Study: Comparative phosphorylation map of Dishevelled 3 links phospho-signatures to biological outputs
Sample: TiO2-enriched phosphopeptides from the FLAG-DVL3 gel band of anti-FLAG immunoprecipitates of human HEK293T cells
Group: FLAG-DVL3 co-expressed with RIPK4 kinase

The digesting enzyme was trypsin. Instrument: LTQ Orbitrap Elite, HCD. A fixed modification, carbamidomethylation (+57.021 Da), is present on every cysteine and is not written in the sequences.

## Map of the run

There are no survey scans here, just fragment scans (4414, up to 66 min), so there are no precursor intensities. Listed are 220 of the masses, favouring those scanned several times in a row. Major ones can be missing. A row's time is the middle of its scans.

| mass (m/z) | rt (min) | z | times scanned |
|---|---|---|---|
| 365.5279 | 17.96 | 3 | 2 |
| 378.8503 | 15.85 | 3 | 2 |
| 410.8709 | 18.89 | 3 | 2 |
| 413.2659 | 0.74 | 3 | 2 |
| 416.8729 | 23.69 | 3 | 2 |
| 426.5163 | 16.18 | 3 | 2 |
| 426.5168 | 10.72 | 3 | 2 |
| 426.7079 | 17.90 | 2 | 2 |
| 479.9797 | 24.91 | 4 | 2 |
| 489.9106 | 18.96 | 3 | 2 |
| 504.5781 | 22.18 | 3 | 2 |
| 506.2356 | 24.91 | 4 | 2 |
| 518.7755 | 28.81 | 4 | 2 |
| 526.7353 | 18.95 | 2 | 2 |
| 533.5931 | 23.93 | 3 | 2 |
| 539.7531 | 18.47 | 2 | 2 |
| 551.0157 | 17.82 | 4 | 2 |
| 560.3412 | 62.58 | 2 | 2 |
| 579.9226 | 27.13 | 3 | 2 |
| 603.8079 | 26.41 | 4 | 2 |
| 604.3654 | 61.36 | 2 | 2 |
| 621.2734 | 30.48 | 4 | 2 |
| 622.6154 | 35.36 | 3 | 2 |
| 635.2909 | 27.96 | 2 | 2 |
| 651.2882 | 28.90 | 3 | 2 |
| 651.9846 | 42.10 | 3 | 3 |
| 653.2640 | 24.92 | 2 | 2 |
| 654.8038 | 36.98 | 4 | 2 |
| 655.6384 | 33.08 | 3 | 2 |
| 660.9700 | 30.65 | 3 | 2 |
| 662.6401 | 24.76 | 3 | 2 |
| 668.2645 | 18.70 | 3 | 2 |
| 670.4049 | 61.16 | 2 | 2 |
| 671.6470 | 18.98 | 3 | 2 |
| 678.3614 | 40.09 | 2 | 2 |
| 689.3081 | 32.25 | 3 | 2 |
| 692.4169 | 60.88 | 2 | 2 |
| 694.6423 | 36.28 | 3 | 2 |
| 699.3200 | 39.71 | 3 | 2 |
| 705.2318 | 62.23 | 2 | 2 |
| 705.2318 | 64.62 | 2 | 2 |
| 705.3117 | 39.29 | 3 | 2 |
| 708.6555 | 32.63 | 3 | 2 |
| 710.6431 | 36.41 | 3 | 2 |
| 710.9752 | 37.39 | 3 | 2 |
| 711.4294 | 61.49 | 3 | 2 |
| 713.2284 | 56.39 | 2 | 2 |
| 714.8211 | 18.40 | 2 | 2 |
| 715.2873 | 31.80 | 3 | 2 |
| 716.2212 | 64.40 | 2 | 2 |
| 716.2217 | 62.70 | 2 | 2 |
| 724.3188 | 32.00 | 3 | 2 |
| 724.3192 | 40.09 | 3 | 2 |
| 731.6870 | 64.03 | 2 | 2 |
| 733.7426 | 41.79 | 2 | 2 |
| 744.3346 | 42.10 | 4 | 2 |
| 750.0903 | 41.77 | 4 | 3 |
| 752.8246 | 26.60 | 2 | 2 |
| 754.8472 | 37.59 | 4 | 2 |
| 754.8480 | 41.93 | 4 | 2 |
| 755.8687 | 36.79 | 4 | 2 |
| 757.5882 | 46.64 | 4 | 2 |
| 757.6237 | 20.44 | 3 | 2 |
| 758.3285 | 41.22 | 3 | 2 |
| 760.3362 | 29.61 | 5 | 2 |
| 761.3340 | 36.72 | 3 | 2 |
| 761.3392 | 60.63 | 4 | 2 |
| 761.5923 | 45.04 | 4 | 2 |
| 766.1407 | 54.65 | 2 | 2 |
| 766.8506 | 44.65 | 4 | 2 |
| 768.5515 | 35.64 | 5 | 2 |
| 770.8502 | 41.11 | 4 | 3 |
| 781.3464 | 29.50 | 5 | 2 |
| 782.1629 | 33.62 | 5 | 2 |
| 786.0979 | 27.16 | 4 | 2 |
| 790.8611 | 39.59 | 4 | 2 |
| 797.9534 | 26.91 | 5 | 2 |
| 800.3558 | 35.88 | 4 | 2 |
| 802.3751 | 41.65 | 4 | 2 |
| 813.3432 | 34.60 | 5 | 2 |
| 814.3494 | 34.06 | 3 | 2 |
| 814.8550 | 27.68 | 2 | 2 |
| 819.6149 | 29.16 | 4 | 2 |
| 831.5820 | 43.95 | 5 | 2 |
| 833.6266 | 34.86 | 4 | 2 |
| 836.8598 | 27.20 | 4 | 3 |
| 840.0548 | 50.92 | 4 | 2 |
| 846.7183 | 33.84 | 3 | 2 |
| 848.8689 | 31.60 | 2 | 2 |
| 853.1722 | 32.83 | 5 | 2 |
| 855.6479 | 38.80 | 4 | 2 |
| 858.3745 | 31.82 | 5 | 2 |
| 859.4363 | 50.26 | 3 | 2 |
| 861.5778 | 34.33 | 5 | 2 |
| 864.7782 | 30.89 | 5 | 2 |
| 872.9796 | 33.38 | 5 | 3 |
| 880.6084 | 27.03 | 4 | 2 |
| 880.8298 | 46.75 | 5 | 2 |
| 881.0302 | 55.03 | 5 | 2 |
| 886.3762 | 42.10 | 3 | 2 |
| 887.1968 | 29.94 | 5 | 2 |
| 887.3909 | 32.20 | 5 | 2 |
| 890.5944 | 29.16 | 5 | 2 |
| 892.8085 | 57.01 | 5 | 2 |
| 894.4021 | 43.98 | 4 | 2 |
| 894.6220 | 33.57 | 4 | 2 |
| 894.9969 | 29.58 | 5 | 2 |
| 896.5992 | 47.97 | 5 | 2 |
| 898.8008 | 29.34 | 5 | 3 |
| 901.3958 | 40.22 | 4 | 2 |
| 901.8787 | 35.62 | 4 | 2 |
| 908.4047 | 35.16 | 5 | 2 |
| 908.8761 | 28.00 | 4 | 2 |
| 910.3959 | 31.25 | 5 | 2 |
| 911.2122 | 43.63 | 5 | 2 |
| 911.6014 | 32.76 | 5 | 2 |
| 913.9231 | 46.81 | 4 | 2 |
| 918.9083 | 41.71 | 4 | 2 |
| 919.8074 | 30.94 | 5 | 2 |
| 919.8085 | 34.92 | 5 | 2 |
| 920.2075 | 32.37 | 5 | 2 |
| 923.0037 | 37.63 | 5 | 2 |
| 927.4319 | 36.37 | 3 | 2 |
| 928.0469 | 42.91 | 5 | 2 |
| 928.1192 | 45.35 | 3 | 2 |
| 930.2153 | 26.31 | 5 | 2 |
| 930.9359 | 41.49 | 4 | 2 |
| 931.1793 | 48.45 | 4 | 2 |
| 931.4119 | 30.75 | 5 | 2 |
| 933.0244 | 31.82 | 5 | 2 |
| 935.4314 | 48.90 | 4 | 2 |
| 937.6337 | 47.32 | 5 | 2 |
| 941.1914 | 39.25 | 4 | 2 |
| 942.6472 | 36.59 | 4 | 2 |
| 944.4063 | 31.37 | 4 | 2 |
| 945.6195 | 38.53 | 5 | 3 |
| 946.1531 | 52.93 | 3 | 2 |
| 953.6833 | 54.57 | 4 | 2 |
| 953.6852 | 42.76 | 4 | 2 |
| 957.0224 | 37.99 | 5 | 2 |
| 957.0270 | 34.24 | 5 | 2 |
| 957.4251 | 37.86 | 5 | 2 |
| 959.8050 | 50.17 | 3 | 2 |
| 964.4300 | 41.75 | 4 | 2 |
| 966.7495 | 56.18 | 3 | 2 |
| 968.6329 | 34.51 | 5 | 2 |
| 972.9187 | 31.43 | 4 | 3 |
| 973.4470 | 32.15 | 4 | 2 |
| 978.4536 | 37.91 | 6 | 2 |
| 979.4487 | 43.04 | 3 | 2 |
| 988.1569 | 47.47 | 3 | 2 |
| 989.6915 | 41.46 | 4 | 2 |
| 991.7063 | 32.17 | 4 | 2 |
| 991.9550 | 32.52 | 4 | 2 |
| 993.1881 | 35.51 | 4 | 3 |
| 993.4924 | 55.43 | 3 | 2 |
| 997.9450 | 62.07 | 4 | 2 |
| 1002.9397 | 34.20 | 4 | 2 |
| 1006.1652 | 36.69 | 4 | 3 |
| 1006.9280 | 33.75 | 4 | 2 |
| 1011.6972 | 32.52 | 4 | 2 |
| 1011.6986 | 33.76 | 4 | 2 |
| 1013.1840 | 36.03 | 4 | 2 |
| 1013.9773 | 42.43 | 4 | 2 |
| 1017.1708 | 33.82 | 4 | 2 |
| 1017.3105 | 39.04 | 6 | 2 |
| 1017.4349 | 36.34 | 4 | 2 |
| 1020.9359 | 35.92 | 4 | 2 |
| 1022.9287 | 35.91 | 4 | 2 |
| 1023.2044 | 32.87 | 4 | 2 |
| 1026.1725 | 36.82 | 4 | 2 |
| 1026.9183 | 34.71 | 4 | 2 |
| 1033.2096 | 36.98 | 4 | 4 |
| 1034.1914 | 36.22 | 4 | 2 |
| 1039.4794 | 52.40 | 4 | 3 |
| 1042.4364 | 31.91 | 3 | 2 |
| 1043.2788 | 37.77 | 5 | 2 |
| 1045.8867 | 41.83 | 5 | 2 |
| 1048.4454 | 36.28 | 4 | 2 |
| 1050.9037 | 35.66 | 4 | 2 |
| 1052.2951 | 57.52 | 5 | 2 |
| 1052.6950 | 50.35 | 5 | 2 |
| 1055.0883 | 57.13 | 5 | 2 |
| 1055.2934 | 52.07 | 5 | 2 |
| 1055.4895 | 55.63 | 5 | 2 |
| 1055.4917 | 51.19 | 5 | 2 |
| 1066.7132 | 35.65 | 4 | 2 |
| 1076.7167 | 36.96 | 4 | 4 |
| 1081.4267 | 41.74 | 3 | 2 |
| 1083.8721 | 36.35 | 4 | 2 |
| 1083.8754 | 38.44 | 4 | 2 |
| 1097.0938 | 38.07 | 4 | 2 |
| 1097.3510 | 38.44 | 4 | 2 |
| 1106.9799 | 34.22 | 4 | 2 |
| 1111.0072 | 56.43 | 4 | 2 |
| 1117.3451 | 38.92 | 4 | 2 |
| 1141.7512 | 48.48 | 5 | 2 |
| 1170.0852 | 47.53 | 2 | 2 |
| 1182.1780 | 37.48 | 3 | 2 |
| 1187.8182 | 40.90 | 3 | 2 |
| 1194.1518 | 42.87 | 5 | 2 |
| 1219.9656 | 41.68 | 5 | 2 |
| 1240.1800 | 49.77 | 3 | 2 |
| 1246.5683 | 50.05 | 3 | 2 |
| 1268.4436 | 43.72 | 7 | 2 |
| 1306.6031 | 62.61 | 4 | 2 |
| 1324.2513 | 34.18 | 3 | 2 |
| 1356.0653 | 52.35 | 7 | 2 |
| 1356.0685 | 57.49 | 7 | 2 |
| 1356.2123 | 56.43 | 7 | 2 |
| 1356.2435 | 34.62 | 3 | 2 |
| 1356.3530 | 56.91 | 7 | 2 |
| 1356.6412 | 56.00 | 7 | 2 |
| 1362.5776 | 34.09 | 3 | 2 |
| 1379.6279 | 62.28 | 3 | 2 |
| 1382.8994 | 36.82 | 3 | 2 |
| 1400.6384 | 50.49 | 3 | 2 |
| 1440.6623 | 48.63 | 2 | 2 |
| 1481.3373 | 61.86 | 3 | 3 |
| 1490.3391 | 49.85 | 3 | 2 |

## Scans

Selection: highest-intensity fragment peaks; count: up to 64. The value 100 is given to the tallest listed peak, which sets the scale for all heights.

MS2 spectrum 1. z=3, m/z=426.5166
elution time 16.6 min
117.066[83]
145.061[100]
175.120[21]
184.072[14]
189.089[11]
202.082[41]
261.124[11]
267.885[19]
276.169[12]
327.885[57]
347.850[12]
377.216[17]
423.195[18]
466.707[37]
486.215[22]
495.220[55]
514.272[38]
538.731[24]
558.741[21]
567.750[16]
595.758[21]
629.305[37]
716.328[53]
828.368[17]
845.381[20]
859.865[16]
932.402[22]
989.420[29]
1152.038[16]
Proposed peptide: SGGSGSESDHTTR [99%]
Source protein: Segment polarity protein dishevelled homolog DVL-3 (DVL3, Q92997)
Annotation: y1 (175.120), y2 (276.169), y3 (377.216), y4 (514.272), y5 (629.305), y6 (716.328), y7 (845.381), y7++ (423.195), y8 (932.402), y8++ (466.707), y9 (989.420), y9++ (495.220), y10++ (538.731), y12++ (595.758), b2 (145.061), b3 (202.082), y9-H2O++ (486.215), y11-NH3++ (558.741), b3-H2O (184.072), a2 (117.066)

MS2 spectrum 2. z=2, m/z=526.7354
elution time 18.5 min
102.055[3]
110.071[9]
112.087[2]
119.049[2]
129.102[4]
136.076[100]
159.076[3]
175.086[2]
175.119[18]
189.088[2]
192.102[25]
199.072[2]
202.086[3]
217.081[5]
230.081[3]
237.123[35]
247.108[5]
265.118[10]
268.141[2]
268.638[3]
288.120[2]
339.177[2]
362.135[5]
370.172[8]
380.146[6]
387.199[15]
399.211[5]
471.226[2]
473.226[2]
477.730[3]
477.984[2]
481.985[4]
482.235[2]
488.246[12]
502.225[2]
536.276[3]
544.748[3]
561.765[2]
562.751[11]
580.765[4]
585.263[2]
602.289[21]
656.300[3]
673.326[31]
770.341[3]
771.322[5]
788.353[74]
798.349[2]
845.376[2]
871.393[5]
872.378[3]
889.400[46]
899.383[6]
Proposed peptide: YTN(+0.98)ANTPDR [99%]
Source protein: Chymotrypsinogen A (P00766, Bos taurus), a common contaminant
Annotation: y1 (175.119), y3 (387.199), y4 (488.246), y5 (602.289), y6 (673.326), y7 (788.353), y8 (889.400), b2 (265.118), b3 (380.146), y3-NH3 (370.172), y5-NH3 (585.263), y6-NH3 (656.300), y7-H2O (770.341), y7-NH3 (771.322), y8-H2O (871.393), y8-NH3 (872.378), b2-H2O (247.108), b3-H2O (362.135), a2 (237.123), internal-TN(+0.98)-CO (189.088), internal-TN(+0.98)-H2O (199.072), internal-TN(+0.98) (217.081), internal-TN(+0.98)A (288.120), immonium R-NH3 (112.087), immonium Y (136.076)

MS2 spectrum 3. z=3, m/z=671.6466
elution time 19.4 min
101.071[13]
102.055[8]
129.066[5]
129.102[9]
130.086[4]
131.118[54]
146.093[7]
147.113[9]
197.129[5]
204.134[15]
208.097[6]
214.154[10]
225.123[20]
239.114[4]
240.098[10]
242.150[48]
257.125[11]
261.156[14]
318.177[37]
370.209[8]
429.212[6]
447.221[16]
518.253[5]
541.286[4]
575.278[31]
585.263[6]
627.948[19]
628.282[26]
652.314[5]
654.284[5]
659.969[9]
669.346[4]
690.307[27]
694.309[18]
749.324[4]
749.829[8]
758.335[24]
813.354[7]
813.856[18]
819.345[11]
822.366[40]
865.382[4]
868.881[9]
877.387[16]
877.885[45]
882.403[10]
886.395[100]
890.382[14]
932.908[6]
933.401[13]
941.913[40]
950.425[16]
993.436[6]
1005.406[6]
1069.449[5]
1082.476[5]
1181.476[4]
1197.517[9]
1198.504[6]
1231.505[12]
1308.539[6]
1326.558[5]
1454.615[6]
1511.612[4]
Proposed peptide: LQQQQRPEDAEDGAEGGGK [99%]
Source protein: RNA cytosine C(5)-methyltransferase NSUN2 (NSUN2, Q08J23)
Annotation: y1 (147.113), y2 (204.134), y3 (261.156), y4 (318.177), y5 (447.221), y6 (518.253), y7 (575.278), y8 (690.307), y9 (819.345), y10 (890.382), y11 (1005.406), y13 (1231.505), y14++ (694.309), y15++ (758.335), y16++ (822.366), y17++ (886.395), y18++ (950.425), b2 (242.150), b3 (370.209), y1-H2O (129.102), y1-NH3 (130.086), y5-H2O (429.212), y15-NH3++ (749.829), y16-H2O++ (813.354), y16-NH3++ (813.856), y17-H2O++ (877.387), y17-NH3++ (877.885), y18-NH3++ (941.913), b2-NH3 (225.123), a2 (214.154), internal-GA (129.066), internal-QQ (257.125), internal-QQQR (541.286), immonium Q (101.071), immonium E (102.055)

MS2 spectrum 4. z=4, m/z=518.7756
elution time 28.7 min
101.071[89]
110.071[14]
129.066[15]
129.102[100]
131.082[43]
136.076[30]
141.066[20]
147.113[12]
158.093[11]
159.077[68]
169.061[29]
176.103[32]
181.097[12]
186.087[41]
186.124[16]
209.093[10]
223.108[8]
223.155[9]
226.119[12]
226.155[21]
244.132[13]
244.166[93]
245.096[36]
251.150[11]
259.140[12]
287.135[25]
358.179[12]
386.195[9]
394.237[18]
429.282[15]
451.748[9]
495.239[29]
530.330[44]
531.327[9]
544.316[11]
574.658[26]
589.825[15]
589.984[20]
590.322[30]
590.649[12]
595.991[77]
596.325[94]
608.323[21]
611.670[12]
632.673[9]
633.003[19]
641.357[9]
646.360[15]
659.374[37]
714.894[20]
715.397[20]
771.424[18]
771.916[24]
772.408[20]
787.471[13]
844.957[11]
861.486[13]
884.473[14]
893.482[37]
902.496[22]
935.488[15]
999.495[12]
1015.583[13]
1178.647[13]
Proposed peptide: TGQPM(+15.99)IHIYLDKETGKPK [99%]
Source protein: RNA-binding protein EWS (EWSR1, Q01844)
Annotation: y1 (147.113), y2 (244.166), y4 (429.282), y5 (530.330), y6 (659.374), y7 (787.471), y7++ (394.237), y8 (902.496), y8++ (451.748), y9 (1015.583), y10 (1178.647), y10++ (589.825), y11++ (646.360), y12++ (714.894), y14++ (844.957), y15++ (893.482), y15+++ (595.991), b2 (159.077), b3 (287.135), y1-H2O (129.102), y2-H2O (226.155), y6-H2O (641.357), y15-CH4SO++ (861.486), b2-H2O (141.066), a2 (131.082), a3 (259.140), internal-GQ-CO (158.093), internal-GQ (186.087), internal-GK (186.124), internal-IH-CO (223.155), internal-QP (226.119), internal-PM(+15.99) (245.096), internal-IH (251.150), internal-PM(+15.99)I (358.179), internal-PM(+15.99)IH (495.239), internal-PM(+15.99)IHI (608.323), immonium Q (101.071), immonium H (110.071), immonium Y (136.076), y15+++ isotope (596.325), y12++ isotope (715.397)

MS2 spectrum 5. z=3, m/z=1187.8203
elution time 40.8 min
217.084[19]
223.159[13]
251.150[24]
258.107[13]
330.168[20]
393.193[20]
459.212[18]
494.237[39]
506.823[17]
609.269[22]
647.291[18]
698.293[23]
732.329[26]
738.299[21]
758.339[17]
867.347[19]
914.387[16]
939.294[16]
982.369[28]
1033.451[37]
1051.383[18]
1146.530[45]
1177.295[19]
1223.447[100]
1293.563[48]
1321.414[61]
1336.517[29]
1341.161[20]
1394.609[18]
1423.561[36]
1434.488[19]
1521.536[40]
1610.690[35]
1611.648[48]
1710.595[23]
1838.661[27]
Proposed peptide: HLAGYESSSTLM(+15.99)TSELESTSLGDS(+79.97)DEEDTMSR [99%]
Source protein: Segment polarity protein dishevelled homolog DVL-2 (DVL2, O14641)
Annotation: y3 (393.193), y4 (494.237), y5 (609.269), y6 (738.299), y7 (867.347), y8 (982.369), y11 (1321.414), y12 (1434.488), y13 (1521.536), y16 (1838.661), b2 (251.150), b7 (758.339), b10 (1033.451), b11 (1146.530), b12 (1293.563), b12++ (647.291), b13 (1394.609), b15 (1610.690), y9-H3PO4 (1051.383), y11-H3PO4 (1223.447), y12-H3PO4 (1336.517), y13-H3PO4 (1423.561), y15-H3PO4 (1611.648), b9-H2O (914.387), b14-H2O++ (732.329), a2 (223.159)

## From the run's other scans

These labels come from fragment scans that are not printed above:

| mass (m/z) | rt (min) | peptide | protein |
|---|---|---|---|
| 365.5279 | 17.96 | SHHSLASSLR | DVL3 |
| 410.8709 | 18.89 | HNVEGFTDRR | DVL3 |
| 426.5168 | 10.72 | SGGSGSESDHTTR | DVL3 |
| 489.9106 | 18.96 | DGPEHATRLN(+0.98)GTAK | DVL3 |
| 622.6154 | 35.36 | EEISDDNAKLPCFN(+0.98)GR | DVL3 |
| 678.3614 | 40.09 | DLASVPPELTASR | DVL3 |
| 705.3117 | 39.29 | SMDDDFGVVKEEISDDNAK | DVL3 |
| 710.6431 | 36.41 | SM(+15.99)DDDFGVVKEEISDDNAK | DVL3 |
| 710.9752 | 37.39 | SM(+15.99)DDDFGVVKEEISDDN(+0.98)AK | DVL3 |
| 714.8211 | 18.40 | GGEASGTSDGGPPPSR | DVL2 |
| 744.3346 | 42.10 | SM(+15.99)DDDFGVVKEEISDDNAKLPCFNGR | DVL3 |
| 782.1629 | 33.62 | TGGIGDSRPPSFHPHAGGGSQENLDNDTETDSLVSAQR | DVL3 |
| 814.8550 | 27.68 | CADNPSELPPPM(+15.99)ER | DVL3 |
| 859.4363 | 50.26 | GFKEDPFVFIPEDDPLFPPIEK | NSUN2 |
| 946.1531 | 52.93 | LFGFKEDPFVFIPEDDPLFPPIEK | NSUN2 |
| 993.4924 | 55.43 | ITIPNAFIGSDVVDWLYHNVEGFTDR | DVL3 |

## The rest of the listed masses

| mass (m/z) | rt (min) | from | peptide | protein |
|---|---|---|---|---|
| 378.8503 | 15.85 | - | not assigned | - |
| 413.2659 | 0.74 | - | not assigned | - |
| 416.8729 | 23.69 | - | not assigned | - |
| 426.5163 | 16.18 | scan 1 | SGGSGSESDHTTR | DVL3 |
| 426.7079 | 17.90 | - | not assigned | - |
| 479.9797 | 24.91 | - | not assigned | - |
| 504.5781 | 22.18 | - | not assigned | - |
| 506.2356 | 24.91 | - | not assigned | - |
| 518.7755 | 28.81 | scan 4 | TGQPM(+15.99)IHIYLDKETGKPK | EWSR1 |
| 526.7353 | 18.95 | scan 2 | YTN(+0.98)ANTPDR | Chymotrypsinogen A (P00766) of Bos taurus, a contaminant |
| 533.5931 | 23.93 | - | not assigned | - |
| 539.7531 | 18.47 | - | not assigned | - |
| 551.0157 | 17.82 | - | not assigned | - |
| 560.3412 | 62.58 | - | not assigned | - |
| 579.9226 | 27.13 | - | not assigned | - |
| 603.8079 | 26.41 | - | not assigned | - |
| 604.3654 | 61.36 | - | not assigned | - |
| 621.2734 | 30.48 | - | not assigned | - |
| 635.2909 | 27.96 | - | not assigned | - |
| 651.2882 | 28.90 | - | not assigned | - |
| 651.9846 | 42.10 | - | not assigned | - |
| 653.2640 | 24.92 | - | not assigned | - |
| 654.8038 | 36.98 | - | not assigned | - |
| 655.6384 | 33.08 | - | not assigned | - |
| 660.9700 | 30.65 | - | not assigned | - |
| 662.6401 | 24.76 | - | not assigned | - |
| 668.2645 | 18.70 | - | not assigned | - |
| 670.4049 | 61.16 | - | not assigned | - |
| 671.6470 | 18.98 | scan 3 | LQQQQRPEDAEDGAEGGGK | NSUN2 |
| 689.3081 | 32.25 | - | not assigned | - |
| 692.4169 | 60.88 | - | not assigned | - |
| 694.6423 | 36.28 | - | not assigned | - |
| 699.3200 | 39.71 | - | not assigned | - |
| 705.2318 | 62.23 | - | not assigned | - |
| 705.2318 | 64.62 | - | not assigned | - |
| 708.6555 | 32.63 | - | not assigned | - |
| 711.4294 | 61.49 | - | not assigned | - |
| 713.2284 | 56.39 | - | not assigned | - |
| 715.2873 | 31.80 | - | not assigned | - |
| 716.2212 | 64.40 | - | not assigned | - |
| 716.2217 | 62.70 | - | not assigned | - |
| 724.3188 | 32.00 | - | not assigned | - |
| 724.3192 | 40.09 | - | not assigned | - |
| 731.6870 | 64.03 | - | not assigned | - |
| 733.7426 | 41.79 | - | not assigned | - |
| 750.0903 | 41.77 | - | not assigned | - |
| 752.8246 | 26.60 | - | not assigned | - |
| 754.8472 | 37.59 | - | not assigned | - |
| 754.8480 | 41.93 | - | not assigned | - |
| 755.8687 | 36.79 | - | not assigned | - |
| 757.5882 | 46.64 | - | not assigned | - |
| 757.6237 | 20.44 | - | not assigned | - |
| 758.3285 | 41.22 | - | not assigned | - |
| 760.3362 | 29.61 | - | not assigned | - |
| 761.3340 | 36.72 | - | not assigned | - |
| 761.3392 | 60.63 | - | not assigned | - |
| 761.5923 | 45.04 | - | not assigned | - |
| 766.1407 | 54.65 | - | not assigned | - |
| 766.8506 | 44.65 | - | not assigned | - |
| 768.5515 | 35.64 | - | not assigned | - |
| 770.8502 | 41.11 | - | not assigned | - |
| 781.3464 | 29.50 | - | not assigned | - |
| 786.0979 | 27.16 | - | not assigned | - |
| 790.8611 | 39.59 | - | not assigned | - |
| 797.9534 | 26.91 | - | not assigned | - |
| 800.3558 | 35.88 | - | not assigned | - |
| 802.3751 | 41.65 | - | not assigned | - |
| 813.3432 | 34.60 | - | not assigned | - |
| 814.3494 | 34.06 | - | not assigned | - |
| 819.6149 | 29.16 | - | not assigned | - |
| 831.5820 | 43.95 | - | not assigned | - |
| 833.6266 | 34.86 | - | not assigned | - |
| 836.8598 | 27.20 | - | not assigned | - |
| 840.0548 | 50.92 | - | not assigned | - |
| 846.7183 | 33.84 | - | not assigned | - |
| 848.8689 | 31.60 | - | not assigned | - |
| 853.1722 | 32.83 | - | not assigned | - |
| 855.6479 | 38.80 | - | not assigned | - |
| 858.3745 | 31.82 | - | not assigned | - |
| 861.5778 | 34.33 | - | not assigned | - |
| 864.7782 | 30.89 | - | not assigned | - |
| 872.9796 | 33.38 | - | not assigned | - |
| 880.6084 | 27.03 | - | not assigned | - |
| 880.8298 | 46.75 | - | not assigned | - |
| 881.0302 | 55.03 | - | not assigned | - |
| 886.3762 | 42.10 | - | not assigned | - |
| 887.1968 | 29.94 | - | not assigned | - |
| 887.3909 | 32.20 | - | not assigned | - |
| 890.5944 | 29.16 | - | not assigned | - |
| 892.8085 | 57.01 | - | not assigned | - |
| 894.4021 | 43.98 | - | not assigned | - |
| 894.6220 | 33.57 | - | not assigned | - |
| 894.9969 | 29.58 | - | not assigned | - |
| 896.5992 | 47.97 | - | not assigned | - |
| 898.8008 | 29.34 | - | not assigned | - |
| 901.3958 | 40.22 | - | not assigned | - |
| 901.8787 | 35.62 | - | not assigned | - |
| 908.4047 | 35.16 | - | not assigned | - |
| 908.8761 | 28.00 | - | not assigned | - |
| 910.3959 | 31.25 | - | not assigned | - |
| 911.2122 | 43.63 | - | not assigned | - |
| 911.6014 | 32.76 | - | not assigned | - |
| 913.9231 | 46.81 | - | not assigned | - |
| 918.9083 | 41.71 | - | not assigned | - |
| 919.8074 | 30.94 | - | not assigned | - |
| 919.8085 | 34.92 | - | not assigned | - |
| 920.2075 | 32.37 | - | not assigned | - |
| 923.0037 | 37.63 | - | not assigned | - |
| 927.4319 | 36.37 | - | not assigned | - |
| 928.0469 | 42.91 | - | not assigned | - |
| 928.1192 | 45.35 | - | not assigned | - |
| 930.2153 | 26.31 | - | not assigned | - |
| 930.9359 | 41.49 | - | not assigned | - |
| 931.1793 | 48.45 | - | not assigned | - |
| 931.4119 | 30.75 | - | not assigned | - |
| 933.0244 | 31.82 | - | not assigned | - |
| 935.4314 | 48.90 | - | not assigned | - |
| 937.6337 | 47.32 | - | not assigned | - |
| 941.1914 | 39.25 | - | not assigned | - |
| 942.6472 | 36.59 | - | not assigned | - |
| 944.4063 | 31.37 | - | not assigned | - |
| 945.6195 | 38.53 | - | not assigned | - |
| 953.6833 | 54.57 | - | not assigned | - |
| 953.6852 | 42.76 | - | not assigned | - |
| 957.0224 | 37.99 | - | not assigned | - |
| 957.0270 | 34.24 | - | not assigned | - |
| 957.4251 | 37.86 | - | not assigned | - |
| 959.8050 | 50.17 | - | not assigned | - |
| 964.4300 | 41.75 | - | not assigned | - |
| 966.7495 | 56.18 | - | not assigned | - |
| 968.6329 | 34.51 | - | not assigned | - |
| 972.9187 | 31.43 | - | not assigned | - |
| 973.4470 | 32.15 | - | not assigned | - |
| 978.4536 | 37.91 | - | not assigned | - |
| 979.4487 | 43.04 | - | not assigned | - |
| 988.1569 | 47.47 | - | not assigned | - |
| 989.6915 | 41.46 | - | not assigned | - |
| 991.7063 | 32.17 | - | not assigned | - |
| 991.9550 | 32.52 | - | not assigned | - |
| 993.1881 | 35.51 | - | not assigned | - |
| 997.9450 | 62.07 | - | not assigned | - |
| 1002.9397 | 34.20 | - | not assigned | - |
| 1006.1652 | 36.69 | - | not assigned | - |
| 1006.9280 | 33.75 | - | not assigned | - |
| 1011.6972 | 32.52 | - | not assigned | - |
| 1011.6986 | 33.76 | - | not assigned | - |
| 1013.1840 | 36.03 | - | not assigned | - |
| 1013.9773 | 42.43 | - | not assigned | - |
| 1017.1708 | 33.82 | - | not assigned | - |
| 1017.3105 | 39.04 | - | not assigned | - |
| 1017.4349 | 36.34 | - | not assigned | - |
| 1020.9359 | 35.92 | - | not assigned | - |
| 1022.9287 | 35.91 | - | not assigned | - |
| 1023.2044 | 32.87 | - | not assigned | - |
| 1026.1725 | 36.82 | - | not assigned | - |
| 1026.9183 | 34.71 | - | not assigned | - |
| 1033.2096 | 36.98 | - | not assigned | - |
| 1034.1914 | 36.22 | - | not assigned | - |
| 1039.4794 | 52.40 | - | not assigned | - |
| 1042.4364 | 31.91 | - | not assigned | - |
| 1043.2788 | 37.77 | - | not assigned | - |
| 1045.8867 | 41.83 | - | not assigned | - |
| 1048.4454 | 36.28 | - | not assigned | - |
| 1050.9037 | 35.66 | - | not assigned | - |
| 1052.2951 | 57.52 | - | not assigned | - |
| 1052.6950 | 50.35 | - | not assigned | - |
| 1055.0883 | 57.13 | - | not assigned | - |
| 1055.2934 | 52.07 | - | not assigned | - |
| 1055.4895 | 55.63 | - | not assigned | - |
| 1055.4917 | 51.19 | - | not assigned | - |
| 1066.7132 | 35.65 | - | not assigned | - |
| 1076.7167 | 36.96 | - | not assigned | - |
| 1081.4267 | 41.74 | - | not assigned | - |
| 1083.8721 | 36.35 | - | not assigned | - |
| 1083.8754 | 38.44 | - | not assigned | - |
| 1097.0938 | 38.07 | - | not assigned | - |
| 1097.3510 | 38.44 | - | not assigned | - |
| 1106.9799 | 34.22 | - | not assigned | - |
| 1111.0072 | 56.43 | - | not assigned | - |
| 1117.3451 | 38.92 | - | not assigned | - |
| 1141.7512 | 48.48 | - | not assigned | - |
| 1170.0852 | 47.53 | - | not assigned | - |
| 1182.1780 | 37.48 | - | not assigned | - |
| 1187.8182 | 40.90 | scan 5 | HLAGYESSSTLM(+15.99)TSELESTSLGDS(+79.97)DEEDTMSR | DVL2 |
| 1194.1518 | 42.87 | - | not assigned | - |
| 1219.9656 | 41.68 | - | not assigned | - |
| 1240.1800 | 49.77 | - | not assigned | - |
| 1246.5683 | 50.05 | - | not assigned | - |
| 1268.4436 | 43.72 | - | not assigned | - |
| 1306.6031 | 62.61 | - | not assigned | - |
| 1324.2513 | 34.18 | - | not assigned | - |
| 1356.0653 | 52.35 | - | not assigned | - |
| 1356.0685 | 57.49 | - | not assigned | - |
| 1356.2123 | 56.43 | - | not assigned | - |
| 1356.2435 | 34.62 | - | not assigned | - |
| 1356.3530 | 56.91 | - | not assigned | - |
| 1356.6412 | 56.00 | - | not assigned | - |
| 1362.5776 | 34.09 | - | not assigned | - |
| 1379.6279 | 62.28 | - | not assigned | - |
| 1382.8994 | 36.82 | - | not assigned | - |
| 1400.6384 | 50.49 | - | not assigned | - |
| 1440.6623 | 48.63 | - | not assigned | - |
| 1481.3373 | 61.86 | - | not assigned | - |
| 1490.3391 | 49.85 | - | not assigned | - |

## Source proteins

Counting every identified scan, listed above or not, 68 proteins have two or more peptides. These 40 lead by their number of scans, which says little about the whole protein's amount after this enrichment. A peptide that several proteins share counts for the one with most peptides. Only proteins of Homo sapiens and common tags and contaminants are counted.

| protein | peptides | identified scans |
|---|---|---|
| Segment polarity protein dishevelled homolog DVL-3 (DVL3, Q92997) | 67 | 186 |
| Heat shock protein HSP 90-beta (HSP90AB1, P08238) | 26 | 30 |
| Heterogeneous nuclear ribonucleoprotein U-like protein 1 (HNRNPUL1, Q9BUJ2) | 19 | 23 |
| Keratin, type II cytoskeletal 1 (KRT1, P04264), a common contaminant | 22 | 22 |
| Keratin, type I cytoskeletal 10 (KRT10, P13645), a common contaminant | 16 | 17 |
| Nucleolar RNA helicase 2 (DDX21, Q9NR30) | 13 | 17 |
| RNA cytosine C(5)-methyltransferase NSUN2 (NSUN2, Q08J23) | 11 | 15 |
| Segment polarity protein dishevelled homolog DVL-2 (DVL2, O14641) | 10 | 13 |
| Calnexin (CANX, P27824) | 7 | 12 |
| Cell division cycle 5-like protein (CDC5L, Q99459) | 10 | 10 |
| Keratin, type II cytoskeletal 2 epidermal (KRT2, P35908), a common contaminant | 10 | 10 |
| Heat shock protein HSP 90-alpha (HSP90AA1, P07900) | 9 | 9 |
| Keratin, type I cytoskeletal 9 (KRT9, P35527), a common contaminant | 8 | 9 |
| Endoplasmin (HSP90B1, P14625) | 8 | 9 |
| Chymotrypsinogen A (P00766, Bos taurus), a common contaminant | 8 | 9 |
| C-1-tetrahydrofolate synthase, cytoplasmic (MTHFD1, P11586) | 8 | 8 |
| N-alpha-acetyltransferase 15, NatA auxiliary subunit (NAA15, Q9BXJ9) | 6 | 8 |
| RNA-binding protein EWS (EWSR1, Q01844) | 6 | 8 |
| Pre-mRNA-processing factor 6 (PRPF6, O94906) | 7 | 7 |
| DNA replication licensing factor MCM3 (MCM3, P25205) | 6 | 6 |
| DNA replication licensing factor MCM6 (MCM6, Q14566) | 6 | 6 |
| Interleukin enhancer-binding factor 3 (ILF3, Q12906) | 5 | 5 |
| Elongation factor 2 (EEF2, P13639) | 5 | 5 |
| Sodium/potassium-transporting ATPase subunit alpha-1 (ATP1A1, P05023) | 4 | 4 |
| 26S proteasome non-ATPase regulatory subunit 2 (PSMD2, Q13200) | 4 | 4 |
| Eukaryotic translation initiation factor 4 gamma 2 (EIF4G2, P78344) | 4 | 4 |
| Nucleolin (NCL, P19338) | 4 | 4 |
| Serrate RNA effector molecule homolog (SRRT, Q9BXP5) | 4 | 4 |
| DNA replication licensing factor MCM4 (MCM4, P33991) | 4 | 4 |
| AP-2 complex subunit beta (AP2B1, P63010) | 4 | 4 |
| DNA ligase 3 (LIG3, P49916) | 4 | 4 |
| Trypsin (P00761, Sus scrofa), a common contaminant | 4 | 4 |
| Neutral alpha-glucosidase AB (GANAB, Q14697) | 3 | 4 |
| Splicing factor, proline- and glutamine-rich (SFPQ, P23246) | 3 | 4 |
| Alpha-S1-casein (CSN1S1, P02662, Bos taurus), a common contaminant | 3 | 4 |
| LIM domain and actin-binding protein 1 (LIMA1, Q9UHB6) | 3 | 3 |
| SRSF protein kinase 1 (SRPK1, Q96SB4) | 3 | 3 |
| Coiled-coil domain-containing protein 8 (CCDC8, Q9H0W5) | 3 | 3 |
| Coatomer subunit beta' (COPB2, P35606) | 3 | 3 |
| Lymphoid-specific helicase (HELLS, Q9NRZ9) | 3 | 3 |